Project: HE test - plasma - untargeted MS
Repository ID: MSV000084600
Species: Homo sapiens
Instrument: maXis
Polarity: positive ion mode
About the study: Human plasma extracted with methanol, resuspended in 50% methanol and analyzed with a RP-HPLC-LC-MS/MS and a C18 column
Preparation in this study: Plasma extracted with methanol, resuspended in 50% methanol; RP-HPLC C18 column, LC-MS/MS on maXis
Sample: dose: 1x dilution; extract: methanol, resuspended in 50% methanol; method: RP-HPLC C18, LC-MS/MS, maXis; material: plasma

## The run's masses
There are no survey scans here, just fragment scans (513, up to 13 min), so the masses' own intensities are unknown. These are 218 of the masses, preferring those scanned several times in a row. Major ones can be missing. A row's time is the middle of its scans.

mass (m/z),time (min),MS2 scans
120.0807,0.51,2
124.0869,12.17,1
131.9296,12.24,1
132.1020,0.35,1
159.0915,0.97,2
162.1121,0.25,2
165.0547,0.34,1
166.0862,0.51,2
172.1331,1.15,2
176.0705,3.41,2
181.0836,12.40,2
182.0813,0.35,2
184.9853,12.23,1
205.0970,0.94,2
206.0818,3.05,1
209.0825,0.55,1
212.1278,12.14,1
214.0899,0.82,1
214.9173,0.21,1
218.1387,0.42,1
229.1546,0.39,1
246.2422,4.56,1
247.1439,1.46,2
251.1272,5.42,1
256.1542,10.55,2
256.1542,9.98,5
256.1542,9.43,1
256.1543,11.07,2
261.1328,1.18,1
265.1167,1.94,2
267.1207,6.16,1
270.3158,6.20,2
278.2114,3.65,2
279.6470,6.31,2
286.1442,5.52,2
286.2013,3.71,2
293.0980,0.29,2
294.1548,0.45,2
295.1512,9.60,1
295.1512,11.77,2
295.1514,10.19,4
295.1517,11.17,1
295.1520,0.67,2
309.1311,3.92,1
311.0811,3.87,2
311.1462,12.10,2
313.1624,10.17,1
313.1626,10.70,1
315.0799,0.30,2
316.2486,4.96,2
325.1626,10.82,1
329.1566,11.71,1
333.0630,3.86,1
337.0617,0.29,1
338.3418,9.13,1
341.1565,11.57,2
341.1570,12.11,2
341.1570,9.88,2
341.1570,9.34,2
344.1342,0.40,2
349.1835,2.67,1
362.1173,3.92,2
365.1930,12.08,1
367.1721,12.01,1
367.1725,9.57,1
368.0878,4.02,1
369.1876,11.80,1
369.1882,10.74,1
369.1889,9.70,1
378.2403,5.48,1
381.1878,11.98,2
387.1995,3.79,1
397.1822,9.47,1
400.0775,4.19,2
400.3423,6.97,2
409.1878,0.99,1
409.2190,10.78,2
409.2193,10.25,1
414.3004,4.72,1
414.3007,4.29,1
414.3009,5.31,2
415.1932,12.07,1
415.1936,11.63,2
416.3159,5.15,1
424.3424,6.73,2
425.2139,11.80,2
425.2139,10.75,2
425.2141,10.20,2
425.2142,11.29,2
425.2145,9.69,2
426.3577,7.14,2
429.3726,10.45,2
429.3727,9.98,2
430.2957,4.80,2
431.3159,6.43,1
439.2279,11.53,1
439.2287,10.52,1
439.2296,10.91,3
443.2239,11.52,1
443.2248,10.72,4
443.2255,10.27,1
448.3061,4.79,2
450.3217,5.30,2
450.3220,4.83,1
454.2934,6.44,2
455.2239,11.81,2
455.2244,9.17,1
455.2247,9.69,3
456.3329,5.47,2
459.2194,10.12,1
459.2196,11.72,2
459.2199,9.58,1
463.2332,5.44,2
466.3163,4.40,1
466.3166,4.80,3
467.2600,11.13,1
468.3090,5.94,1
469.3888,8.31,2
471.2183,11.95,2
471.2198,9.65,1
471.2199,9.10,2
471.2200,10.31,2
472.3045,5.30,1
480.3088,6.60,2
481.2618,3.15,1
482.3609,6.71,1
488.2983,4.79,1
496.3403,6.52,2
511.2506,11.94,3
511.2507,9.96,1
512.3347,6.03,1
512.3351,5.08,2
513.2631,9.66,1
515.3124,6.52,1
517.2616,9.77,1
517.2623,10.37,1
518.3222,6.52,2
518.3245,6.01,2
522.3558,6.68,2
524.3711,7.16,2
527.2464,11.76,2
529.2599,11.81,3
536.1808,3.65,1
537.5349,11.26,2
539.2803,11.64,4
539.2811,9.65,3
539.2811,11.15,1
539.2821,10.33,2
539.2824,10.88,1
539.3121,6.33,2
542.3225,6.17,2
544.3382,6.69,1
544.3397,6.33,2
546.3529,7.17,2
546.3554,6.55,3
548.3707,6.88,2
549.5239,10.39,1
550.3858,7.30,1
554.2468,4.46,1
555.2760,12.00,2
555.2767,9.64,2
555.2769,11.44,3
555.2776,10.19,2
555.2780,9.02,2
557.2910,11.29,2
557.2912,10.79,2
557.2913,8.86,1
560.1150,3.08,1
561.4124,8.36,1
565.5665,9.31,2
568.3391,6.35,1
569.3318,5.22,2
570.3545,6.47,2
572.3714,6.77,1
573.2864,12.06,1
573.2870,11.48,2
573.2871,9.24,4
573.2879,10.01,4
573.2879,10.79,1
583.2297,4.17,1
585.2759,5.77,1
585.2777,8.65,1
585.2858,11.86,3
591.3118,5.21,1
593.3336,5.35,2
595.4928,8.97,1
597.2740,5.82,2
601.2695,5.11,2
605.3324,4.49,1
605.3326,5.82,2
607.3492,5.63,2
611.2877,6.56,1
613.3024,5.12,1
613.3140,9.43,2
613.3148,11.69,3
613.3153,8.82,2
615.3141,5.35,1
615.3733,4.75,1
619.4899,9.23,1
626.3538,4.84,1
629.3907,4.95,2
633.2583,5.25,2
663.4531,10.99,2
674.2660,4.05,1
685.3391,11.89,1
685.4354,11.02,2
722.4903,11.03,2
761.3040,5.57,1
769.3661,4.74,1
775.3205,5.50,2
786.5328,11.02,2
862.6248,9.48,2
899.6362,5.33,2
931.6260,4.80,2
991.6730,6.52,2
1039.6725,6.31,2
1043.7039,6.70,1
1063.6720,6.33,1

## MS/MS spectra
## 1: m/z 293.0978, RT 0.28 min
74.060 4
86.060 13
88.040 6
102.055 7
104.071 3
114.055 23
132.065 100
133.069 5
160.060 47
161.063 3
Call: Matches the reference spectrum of EDTA. Formula C10H16N2O8, ion [M+H]+, structure O=C(O)CN(CCN(CC(=O)O)CC(=O)O)CC(=O)O.
Peak assignments: m/z 74.060 C3H8NO+; m/z 86.060 C4H8NO+; m/z 88.040 C3H6NO2+; m/z 102.055 C4H8NO2+; m/z 104.071 C4H10NO2+; m/z 114.055 C5H8NO2+; m/z 132.065 C5H10NO3+; m/z 160.060 C6H10NO4+ (*CCN(CC(=O)O)CC(=O)O)

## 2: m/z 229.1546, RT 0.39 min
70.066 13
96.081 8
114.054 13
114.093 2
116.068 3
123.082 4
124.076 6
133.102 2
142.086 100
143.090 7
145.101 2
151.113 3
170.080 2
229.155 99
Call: Tentatively Tmap, CC(C(=O)N1CCCC1C(=O)[O-])[N+](C)(C)C (C11H21N2O3, [M]+). (p = 0.68).
Peak assignments: m/z 70.066 C4H8N+; m/z 96.081 C6H10N+; m/z 124.076 C7H10NO+; m/z 142.086 C7H12NO2+ (loss of C4H9NO); m/z 229.155 precursor
Structure candidates, most likely first: Tmap, CC(C(=O)N1CCCC1C(=O)[O-])[N+](C)(C)C as [M]+, p=0.68; C[N+](C)(C)CCC(=O)N1CCCC1C(=O)O as [M]+ (in silico), p=0.03; other, p=0.29

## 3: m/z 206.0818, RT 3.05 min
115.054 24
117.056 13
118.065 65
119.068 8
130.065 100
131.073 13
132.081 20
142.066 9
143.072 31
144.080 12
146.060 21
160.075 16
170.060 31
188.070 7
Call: Putatively Indolelactic acid (C11H11NO3, [M+H]+): C(=O)(O)C(O)Cc1c[nH]c2ccccc12.
Peak assignments: m/z 115.054 C9H7+ (loss of C2H5NO3); m/z 118.065 C8H8N+ (*c1c[nH]c2ccccc12); m/z 130.065 C9H8N+ indolylmethyl (quinolinium); m/z 131.073 C9H9N+•; m/z 132.081 C9H10N+ (*Cc1c[nH]c2ccccc12); m/z 142.066 C10H8N+ (loss of CH2O2 + H2O); m/z 143.072 C10H9N+•; m/z 144.080 C10H10N+ (loss of CH2O3); m/z 146.060 C9H8NO+ (loss of C2H4O2); m/z 160.075 C10H10NO+ (loss of CH2O2); m/z 170.060 C11H8NO+ (loss of 2 H2O); m/z 188.070 C11H10NO2+ (loss of H2O)

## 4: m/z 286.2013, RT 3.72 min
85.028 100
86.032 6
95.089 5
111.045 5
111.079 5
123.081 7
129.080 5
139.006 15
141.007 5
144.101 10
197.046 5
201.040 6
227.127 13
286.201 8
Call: acylcarnitine; CAR 8:1; C15H27NO4; [M+H]+.
Peak assignments: m/z 85.028 C4H5O2+; m/z 144.101 C7H14NO2+; m/z 227.127 C12H19O4+ (loss of C3H9N); m/z 286.201 precursor

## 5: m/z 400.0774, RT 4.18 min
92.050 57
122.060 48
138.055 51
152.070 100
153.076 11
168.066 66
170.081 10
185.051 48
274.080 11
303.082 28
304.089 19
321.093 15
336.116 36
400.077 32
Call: Likely COc1ccnc(CS(=O)(=O)c2nc3ccc(OC(F)F)cc3[nH]2)c1OC (C16H15F2N3O5S, [M+H]+). (p = 0.80).
Peak assignments: m/z 92.050 C6H6N+; m/z 122.060 C7H8NO+; m/z 138.055 C7H8NO2+ (*c1nccc(OC)c1OC); m/z 152.070 C8H10NO2+ (*Cc1nccc(OC)c1OC); m/z 274.080 C14H13FN3S+; m/z 304.089 C15H12F2N3O2+ (loss of CH4O3S); m/z 321.093 C15H13F2N3O3+•; m/z 336.116 C16H16F2N3O3+ (loss of O2S); m/z 400.077 precursor
Structure candidates for C16H15F2N3O5S [M+H]+, most likely first: COc1ccnc(CS(=O)(=O)c2nc3ccc(OC(F)F)cc3[nH]2)c1OC, p=0.80; other, p=0.20

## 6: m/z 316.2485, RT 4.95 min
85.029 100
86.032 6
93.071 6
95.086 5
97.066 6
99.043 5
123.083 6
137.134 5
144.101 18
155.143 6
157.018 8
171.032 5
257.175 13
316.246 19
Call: [M+H]+ of CAR 10:0, C17H33NO4 (rule-based lipid annotation).
Peak assignments: m/z 85.029 C4H5O2+; m/z 95.086 C7H11+; m/z 99.043 C5H7O2+; m/z 155.143 C10H19O+; m/z 257.175 C14H25O4+ (loss of C3H9N); m/z 316.246 precursor

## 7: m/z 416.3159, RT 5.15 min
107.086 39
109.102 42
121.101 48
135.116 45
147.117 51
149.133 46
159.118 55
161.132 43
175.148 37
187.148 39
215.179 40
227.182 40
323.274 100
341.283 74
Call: [M+H-H2O]+ of C26H43NO4; probably Glycolithocholic acid, CC(CCC(=O)NCC(=O)O)C1CCC2C3CCC4CC(O)CCC4(C)C3CCC12C or a near isomer. (p = 0.87).
Peak assignments: m/z 107.086 C8H11+; m/z 109.102 C8H13+; m/z 121.101 C9H13+; m/z 147.117 C11H15+; m/z 149.133 C11H17+; m/z 159.118 C12H15+; m/z 161.132 C12H17+; m/z 175.148 C13H19+; m/z 187.148 C14H19+; m/z 215.179 C16H23+; m/z 323.274 C24H35+ (loss of C2H7NO3); m/z 341.283 C24H37O+ (loss of C2H5NO2)
Structure candidates, most likely first: Glycolithocholic acid, CC(CCC(=O)NCC(=O)O)C1CCC2C3CCC4CC(O)CCC4(C)C3CCC12C as [M+H-H2O]+, p=0.30; CC(CCC(=O)NCC(=O)O)C1CCC2C3CCC4CC=CCC4(C)C3CCC12C as [M+H]+ (in silico), p=0.03; other, p=0.67

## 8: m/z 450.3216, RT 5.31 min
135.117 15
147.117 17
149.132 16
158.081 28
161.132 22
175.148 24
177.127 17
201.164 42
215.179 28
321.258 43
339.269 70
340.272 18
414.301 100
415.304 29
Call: Level 2: Glycoursodeoxycholic acid | C26H43NO5 | [M+H]+ | CC(CCC(=O)NCC(=O)O)C1CCC2C3C(O)CC4CC(O)CCC4(C)C3CCC12C The spectrum does not separate it from glycodeoxycholic acid (CC(CCC(=O)NCC(=O)O)C1CCC2C3CCC4CC(O)CCC4(C)C3CC(O)C12C).
Peak assignments: m/z 135.117 C10H15+; m/z 147.117 C11H15+; m/z 149.132 C11H17+; m/z 158.081 C7H12NO3+; m/z 161.132 C12H17+; m/z 175.148 C13H19+; m/z 177.127 C12H17O+; m/z 201.164 C15H21+; m/z 215.179 C16H23+; m/z 321.258 C24H33+; m/z 339.269 C24H35O+; m/z 414.301 C26H40NO3+ (loss of 2 H2O)

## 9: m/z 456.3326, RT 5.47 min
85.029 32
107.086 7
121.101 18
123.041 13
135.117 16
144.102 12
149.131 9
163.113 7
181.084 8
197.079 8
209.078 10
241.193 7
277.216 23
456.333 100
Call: CAR 18:2;O2, C25H45NO6, [M+H]+; acylcarnitine by its class-specific fragments.
Peak assignments: m/z 85.029 C4H5O2+; m/z 107.086 C8H11+; m/z 121.101 C9H13+; m/z 135.117 C10H15+; m/z 144.102 C7H14NO2+; m/z 163.113 C11H15O+; m/z 277.216 C18H29O2+; m/z 456.333 precursor

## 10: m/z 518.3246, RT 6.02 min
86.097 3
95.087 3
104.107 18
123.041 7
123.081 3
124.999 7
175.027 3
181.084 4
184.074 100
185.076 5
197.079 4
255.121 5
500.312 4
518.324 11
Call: Level 3: LPC 18:3 | C26H48NO7P | [M+H]+.
Peak assignments: m/z 104.107 C5H14NO+; m/z 124.999 C2H6O4P+; m/z 184.074 C5H15NO4P+; m/z 500.312 C26H47NO6P+ (loss of H2O); m/z 518.324 precursor

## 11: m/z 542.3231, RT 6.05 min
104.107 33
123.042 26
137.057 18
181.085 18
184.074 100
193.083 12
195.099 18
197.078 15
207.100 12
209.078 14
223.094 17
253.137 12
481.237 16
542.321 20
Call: [M+H]+ of LPC 20:5, C28H48NO7P (rule-based lipid annotation).
Peak assignments: m/z 104.107 C5H14NO+; m/z 184.074 C5H15NO4P+; m/z 542.321 precursor

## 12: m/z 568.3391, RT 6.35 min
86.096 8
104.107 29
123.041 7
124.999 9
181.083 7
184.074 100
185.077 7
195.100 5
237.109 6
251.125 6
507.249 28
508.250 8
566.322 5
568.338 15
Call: Likely the lipid LPC 22:6 (C30H50NO7P, [M+H]+). (p = 0.72).
Peak assignments: m/z 86.096 C5H12N+; m/z 104.107 C5H14NO+; m/z 124.999 C2H6O4P+; m/z 184.074 C5H15NO4P+; m/z 568.338 precursor

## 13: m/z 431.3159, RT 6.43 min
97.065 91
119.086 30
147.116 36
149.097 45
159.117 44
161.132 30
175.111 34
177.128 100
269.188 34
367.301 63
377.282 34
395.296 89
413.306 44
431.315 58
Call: [M+H]+ of C27H42O4: CC(CCCC(C)C1CCC2C3C(O)CC4=CC(=O)CCC4(C)C3CCC12C)C(=O)O. (p = 0.91).
Peak assignments: m/z 97.065 C6H9O+; m/z 119.086 C9H11+; m/z 149.097 C10H13O+; m/z 159.117 C12H15+; m/z 161.132 C12H17+; m/z 175.111 C12H15O+; m/z 177.128 C12H17O+; m/z 395.296 C27H39O2+ (loss of 2 H2O); m/z 413.306 C27H41O3+ (loss of H2O); m/z 431.315 precursor
Structure candidates for C27H42O4 [M+H]+, most likely first: CC(CCCC(C)C1CCC2C3C(O)CC4=CC(=O)CCC4(C)C3CCC12C)C(=O)O, p=0.91; other, p=0.09

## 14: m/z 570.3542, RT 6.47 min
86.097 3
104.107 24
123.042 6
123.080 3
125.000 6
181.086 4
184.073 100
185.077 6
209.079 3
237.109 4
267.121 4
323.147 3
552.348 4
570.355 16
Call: lysophosphatidylcholine; LPC 22:5; C30H52NO7P; [M+H]+.
Peak assignments: m/z 104.107 C5H14NO+; m/z 125.000 C2H6O4P+; m/z 184.073 C5H15NO4P+; m/z 570.355 precursor

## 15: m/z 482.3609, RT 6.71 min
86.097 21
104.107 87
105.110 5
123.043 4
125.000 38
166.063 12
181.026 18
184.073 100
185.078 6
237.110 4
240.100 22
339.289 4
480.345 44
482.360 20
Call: Tentative: LPC O-16:0 (C24H52NO6P, [M+H]+).
Peak assignments: m/z 86.097 C5H12N+; m/z 104.107 C5H14NO+; m/z 125.000 C2H6O4P+; m/z 166.063 C5H13NO3P+; m/z 184.073 C5H15NO4P+; m/z 482.360 precursor

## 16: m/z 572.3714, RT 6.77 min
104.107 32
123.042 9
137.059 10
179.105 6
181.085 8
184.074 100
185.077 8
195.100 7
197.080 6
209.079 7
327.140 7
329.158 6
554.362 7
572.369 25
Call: Fragments are those of a lysophosphatidylcholine. Mass fits LPC 22:4, C30H54NO7P, as [M+H]+.
Peak assignments: m/z 104.107 C5H14NO+; m/z 184.074 C5H15NO4P+; m/z 554.362 C30H53NO6P+ (loss of H2O); m/z 572.369 precursor

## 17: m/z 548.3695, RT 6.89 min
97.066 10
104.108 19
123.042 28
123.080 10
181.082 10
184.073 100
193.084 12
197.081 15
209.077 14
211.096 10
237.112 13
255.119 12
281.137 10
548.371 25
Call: Level 3: LPC 20:2 | C28H54NO7P | [M+H]+. The chain is known only by its carbons and double bonds.
Peak assignments: m/z 104.108 C5H14NO+; m/z 184.073 C5H15NO4P+; m/z 211.096 C11H15O4+; m/z 548.371 precursor

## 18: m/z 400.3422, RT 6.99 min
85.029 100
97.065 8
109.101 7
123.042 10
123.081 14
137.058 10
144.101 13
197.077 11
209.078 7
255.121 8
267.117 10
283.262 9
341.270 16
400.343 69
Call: Lipid: CAR 16:0 (C23H45NO4, [M+H]+).
Peak assignments: m/z 85.029 C4H5O2+; m/z 97.065 C6H9O+; m/z 109.101 C8H13+; m/z 341.270 C20H37O4+ (loss of C3H9N); m/z 400.343 precursor

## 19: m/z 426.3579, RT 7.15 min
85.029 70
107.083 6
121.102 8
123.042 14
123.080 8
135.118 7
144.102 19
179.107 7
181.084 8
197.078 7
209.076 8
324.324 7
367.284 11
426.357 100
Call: Fragments are those of a acylcarnitine. Mass fits CAR 18:1, C25H47NO4, as [M+H]+.
Peak assignments: m/z 85.029 C4H5O2+; m/z 121.102 C9H13+; m/z 144.102 C7H14NO2+; m/z 179.107 C11H15O2+; m/z 367.284 C22H39O4+ (loss of C3H9N); m/z 426.357 precursor

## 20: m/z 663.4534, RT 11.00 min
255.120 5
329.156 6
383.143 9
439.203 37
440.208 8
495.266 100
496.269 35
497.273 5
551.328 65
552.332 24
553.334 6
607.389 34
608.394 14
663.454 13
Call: Level 2: Tris(2,4-di-tert-butylphenyl)phosphate | C42H63O4P | [M+H]+ | CC(C)(C)c1ccc(OP(=O)(Oc2ccc(C(C)(C)C)cc2C(C)(C)C)Oc2ccc(C(C)(C)C)cc2C(C)(C)C)c(C(C)(C)C)c1.
Peak assignments: m/z 439.203 C26H32O4P+; m/z 495.266 C30H40O4P+; m/z 551.328 C34H48O4P+; m/z 607.389 C38H56O4P+ (loss of C4H8); m/z 663.454 precursor

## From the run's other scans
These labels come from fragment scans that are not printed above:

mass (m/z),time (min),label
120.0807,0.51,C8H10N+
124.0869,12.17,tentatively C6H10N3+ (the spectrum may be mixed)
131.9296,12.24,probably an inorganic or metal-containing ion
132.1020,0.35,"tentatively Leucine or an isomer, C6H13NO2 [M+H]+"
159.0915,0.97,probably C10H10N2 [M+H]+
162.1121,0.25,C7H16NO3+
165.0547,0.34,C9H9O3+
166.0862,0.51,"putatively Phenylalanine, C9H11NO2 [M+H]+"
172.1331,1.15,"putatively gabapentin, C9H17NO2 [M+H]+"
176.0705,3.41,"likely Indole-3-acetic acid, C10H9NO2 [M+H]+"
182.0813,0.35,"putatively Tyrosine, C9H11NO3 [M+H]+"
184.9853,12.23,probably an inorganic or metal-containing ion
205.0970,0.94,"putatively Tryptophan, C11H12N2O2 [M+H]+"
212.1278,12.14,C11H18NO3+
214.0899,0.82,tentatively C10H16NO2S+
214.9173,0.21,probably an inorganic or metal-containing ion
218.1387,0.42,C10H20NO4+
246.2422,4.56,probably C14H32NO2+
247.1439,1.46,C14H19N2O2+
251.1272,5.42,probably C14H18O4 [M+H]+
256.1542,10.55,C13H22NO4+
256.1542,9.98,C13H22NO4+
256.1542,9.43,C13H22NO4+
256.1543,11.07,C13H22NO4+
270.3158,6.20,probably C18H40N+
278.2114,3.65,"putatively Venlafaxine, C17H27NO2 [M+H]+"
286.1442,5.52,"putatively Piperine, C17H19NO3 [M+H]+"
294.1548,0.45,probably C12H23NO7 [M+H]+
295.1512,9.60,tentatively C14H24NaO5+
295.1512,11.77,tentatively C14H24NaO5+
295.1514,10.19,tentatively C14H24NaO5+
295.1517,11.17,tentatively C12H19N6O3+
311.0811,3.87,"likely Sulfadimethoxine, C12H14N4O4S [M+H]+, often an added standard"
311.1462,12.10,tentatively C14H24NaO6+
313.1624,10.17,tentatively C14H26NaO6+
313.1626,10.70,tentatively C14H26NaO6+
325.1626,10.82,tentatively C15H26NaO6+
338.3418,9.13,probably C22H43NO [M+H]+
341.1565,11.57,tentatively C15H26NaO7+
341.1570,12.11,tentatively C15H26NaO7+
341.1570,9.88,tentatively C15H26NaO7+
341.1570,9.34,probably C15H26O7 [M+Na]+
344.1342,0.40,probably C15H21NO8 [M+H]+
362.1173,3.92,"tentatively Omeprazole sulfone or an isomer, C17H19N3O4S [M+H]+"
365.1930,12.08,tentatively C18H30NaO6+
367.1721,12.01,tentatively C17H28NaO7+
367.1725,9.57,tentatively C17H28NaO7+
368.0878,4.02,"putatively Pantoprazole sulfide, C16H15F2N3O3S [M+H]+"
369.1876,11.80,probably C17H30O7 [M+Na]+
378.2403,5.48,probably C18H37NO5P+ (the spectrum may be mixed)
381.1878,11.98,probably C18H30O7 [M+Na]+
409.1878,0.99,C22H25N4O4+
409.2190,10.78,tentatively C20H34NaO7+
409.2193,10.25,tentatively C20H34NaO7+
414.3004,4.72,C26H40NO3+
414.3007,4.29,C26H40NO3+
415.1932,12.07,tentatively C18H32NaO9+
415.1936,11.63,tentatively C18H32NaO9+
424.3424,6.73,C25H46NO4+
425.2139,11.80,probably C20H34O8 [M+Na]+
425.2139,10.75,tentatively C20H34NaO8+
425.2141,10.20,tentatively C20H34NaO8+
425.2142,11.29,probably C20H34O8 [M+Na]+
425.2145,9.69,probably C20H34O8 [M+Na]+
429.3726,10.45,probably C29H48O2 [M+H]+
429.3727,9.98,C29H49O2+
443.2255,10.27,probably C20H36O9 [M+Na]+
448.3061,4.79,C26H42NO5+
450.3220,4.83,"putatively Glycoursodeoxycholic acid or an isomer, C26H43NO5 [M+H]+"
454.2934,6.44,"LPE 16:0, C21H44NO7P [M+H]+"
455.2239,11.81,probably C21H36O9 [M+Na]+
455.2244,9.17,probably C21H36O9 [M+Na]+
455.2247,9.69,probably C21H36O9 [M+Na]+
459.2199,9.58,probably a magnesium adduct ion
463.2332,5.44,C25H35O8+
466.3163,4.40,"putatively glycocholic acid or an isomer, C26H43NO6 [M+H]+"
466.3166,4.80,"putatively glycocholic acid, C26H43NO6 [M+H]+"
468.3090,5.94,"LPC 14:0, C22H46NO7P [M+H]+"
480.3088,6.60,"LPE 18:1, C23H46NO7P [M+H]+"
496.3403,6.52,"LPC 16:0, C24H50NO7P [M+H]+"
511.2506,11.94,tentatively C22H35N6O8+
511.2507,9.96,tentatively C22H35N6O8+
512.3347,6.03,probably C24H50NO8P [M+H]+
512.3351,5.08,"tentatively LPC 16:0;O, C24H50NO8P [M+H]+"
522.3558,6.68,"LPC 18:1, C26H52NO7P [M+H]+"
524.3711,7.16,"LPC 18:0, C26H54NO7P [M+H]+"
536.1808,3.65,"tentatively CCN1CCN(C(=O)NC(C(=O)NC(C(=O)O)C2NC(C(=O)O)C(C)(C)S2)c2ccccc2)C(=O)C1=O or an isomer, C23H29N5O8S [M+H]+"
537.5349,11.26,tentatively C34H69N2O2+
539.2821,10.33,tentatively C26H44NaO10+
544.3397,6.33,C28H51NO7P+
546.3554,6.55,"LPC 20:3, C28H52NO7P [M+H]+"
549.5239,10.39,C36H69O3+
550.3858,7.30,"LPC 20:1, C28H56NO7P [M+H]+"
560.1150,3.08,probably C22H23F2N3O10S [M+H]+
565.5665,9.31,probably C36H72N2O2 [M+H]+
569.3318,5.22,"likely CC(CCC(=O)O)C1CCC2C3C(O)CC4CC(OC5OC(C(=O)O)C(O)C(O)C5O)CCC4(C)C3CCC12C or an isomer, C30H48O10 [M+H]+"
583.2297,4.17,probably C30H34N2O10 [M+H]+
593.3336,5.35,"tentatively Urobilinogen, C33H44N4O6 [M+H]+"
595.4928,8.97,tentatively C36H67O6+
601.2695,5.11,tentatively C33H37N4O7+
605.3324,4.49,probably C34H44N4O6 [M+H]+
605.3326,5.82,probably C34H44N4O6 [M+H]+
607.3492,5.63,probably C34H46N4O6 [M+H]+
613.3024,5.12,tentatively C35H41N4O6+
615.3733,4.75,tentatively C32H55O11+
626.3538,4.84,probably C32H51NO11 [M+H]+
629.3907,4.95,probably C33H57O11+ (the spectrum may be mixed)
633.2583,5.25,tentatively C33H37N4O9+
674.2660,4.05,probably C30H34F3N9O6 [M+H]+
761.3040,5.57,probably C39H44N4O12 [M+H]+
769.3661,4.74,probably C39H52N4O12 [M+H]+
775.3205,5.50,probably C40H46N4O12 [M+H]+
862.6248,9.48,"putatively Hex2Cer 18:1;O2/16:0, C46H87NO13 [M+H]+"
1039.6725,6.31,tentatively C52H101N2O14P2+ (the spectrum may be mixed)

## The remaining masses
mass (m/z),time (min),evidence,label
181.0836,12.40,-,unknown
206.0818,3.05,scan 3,"putatively Indolelactic acid, C11H11NO3 [M+H]+"
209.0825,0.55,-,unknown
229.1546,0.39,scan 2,"tentatively Tmap, C11H21N2O3 [M]+"
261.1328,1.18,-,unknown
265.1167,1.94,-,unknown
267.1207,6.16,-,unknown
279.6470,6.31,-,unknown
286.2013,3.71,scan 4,"CAR 8:1, C15H27NO4 [M+H]+"
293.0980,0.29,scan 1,"putatively EDTA, C10H16N2O8 [M+H]+, usually a lab contaminant"
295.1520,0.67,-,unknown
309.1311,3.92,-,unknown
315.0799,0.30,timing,"probably [M+Na]+ of the molecule that gives 293.0980 (putatively EDTA), usually a lab contaminant"
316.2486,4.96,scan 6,"CAR 10:0, C17H33NO4 [M+H]+"
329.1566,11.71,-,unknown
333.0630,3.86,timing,"probably [M+Na]+ of the molecule that gives 311.0811 (likely Sulfadimethoxine), often an added standard"
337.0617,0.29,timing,"probably [M+2Na-H]+ of the molecule that gives 293.0980 (putatively EDTA), usually a lab contaminant"
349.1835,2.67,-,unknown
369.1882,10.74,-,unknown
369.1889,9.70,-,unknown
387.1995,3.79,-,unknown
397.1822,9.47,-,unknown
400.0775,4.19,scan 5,"likely COc1ccnc(CS(=O)(=O)c2nc3ccc(OC(F)F)cc3[nH]2)c1OC, C16H15F2N3O5S [M+H]+"
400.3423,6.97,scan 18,"CAR 16:0, C23H45NO4 [M+H]+"
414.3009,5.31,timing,probably [M+H-2H2O]+ of the molecule that gives 450.3217 (putatively Glycoursodeoxycholic acid or an isomer)
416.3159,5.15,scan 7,"likely Glycolithocholic acid or an isomer, C26H43NO4 [M+H-H2O]+"
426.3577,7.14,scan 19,"CAR 18:1, C25H47NO4 [M+H]+"
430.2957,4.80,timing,probably [M+H-2H2O]+ of the molecule that gives 466.3166 (putatively glycocholic acid)
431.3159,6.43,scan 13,"CC(CCCC(C)C1CCC2C3C(O)CC4=CC(=O)CCC4(C)C3CCC12C)C(=O)O, C27H42O4 [M+H]+"
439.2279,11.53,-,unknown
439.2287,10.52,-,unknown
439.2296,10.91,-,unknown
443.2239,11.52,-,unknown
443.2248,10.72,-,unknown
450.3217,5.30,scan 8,"putatively Glycoursodeoxycholic acid or an isomer, C26H43NO5 [M+H]+"
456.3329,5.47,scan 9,"CAR 18:2;O2, C25H45NO6 [M+H]+"
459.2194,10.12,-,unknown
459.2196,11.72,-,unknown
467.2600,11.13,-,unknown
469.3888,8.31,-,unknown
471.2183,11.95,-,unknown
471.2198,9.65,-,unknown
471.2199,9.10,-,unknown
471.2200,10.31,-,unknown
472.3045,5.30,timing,probably [M+Na]+ of the molecule that gives 450.3217 (putatively Glycoursodeoxycholic acid or an isomer)
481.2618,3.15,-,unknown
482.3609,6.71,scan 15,"tentatively LPC O-16:0 or an isomer, C24H52NO6P [M+H]+"
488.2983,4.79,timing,probably [M+Na]+ of the molecule that gives 466.3166 (putatively glycocholic acid)
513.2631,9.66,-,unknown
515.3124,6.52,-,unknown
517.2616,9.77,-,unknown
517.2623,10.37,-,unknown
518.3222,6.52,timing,probably [M+Na]+ of the molecule that gives 496.3403 (LPC 16:0)
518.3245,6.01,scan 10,"LPC 18:3, C26H48NO7P [M+H]+"
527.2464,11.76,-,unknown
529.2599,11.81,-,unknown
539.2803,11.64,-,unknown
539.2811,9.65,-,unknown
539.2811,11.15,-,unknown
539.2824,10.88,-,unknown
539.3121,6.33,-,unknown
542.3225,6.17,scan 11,"LPC 20:5, C28H48NO7P [M+H]+"
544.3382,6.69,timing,probably [M+Na]+ of the molecule that gives 522.3558 (LPC 18:1)
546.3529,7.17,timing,probably [M+Na]+ of the molecule that gives 524.3711 (LPC 18:0)
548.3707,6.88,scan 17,"LPC 20:2, C28H54NO7P [M+H]+"
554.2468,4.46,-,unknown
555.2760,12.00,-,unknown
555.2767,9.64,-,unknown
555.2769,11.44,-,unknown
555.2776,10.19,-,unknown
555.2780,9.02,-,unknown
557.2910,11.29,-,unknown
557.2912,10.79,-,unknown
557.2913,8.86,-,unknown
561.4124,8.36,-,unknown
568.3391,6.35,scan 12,"likely LPC 22:6, C30H50NO7P [M+H]+"
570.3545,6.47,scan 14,"LPC 22:5, C30H52NO7P [M+H]+"
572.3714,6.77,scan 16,"LPC 22:4, C30H54NO7P [M+H]+"
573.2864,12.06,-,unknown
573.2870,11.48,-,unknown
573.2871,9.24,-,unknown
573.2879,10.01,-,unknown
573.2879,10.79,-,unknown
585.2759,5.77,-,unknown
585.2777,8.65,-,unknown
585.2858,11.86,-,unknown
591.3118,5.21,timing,probably [M+Na]+ of the molecule that gives 569.3318 (C30H48O10)
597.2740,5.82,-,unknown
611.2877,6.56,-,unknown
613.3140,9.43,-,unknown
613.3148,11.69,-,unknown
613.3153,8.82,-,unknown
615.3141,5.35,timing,probably [M+Na]+ of the molecule that gives 593.3336 (tentatively Urobilinogen)
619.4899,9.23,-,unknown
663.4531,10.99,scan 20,"putatively Tris(2,4-di-tert-butylphenyl)phosphate, C42H63O4P [M+H]+, usually a lab contaminant"
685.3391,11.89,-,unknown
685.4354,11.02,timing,"probably [M+Na]+ of the molecule that gives 663.4531 (putatively Tris(2,4-di-tert-butylphenyl)phosphate), usually a lab contaminant"
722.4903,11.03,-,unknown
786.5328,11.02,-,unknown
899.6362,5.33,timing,probably [2M+H]+ of the molecule that gives 450.3217 (putatively Glycoursodeoxycholic acid or an isomer)
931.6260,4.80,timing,probably [2M+H]+ of the molecule that gives 466.3166 (putatively glycocholic acid)
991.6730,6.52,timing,probably [2M+H]+ of the molecule that gives 496.3403 (LPC 16:0)
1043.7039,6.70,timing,probably [2M+H]+ of the molecule that gives 522.3558 (LPC 18:1)
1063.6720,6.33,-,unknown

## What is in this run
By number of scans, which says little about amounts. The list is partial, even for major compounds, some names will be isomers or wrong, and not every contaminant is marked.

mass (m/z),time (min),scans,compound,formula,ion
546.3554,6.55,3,LPC 20:3,C28H52NO7P,[M+H]+
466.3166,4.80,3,putatively glycocholic acid,C26H43NO6,[M+H]+
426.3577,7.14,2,CAR 18:1,C25H47NO4,[M+H]+
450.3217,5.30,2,putatively Glycoursodeoxycholic acid or an isomer,C26H43NO5,[M+H]+
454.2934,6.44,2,LPE 16:0,C21H44NO7P,[M+H]+
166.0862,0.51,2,putatively Phenylalanine,C9H11NO2,[M+H]+
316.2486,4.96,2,CAR 10:0,C17H33NO4,[M+H]+
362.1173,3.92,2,tentatively Omeprazole sulfone or an isomer,C17H19N3O4S,[M+H]+
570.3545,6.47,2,LPC 22:5,C30H52NO7P,[M+H]+
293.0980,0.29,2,"putatively EDTA, usually a lab contaminant",C10H16N2O8,[M+H]+
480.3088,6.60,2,LPE 18:1,C23H46NO7P,[M+H]+
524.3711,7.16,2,LPC 18:0,C26H54NO7P,[M+H]+
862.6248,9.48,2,putatively Hex2Cer 18:1;O2/16:0,C46H87NO13,[M+H]+
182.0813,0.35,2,putatively Tyrosine,C9H11NO3,[M+H]+
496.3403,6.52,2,LPC 16:0,C24H50NO7P,[M+H]+
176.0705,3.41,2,likely Indole-3-acetic acid,C10H9NO2,[M+H]+
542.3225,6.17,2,LPC 20:5,C28H48NO7P,[M+H]+
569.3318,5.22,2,likely CC(CCC(=O)O)C1CCC2C3C(O)CC4CC(OC5OC(C(=O)O)C(O)C(O)C5O)CCC4(C)C3CCC12C or an isomer,C30H48O10,[M+H]+
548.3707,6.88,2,LPC 20:2,C28H54NO7P,[M+H]+
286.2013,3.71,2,CAR 8:1,C15H27NO4,[M+H]+
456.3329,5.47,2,CAR 18:2;O2,C25H45NO6,[M+H]+
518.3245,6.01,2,LPC 18:3,C26H48NO7P,[M+H]+
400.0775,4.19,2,likely COc1ccnc(CS(=O)(=O)c2nc3ccc(OC(F)F)cc3[nH]2)c1OC,C16H15F2N3O5S,[M+H]+
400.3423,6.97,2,CAR 16:0,C23H45NO4,[M+H]+
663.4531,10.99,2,"putatively Tris(2,4-di-tert-butylphenyl)phosphate, usually a lab contaminant",C42H63O4P,[M+H]+
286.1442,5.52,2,putatively Piperine,C17H19NO3,[M+H]+
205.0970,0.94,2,putatively Tryptophan,C11H12N2O2,[M+H]+
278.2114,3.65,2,putatively Venlafaxine,C17H27NO2,[M+H]+
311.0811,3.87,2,"likely Sulfadimethoxine, often an added standard",C12H14N4O4S,[M+H]+
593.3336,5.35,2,tentatively Urobilinogen,C33H44N4O6,[M+H]+
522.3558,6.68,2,LPC 18:1,C26H52NO7P,[M+H]+
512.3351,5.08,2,tentatively LPC 16:0;O,C24H50NO8P,[M+H]+
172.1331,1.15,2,putatively gabapentin,C9H17NO2,[M+H]+
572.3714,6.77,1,LPC 22:4,C30H54NO7P,[M+H]+
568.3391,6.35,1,likely LPC 22:6,C30H50NO7P,[M+H]+
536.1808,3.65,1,tentatively CCN1CCN(C(=O)NC(C(=O)NC(C(=O)O)C2NC(C(=O)O)C(C)(C)S2)c2ccccc2)C(=O)C1=O or an isomer,C23H29N5O8S,[M+H]+
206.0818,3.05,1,putatively Indolelactic acid,C11H11NO3,[M+H]+
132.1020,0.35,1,tentatively Leucine or an isomer,C6H13NO2,[M+H]+
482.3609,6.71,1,tentatively LPC O-16:0 or an isomer,C24H52NO6P,[M+H]+
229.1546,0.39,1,tentatively Tmap,C11H21N2O3,[M]+
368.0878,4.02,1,putatively Pantoprazole sulfide,C16H15F2N3O3S,[M+H]+
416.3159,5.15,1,likely Glycolithocholic acid or an isomer,C26H43NO4,[M+H-H2O]+
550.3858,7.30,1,LPC 20:1,C28H56NO7P,[M+H]+
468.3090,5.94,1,LPC 14:0,C22H46NO7P,[M+H]+
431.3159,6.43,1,CC(CCCC(C)C1CCC2C3C(O)CC4=CC(=O)CCC4(C)C3CCC12C)C(=O)O,C27H42O4,[M+H]+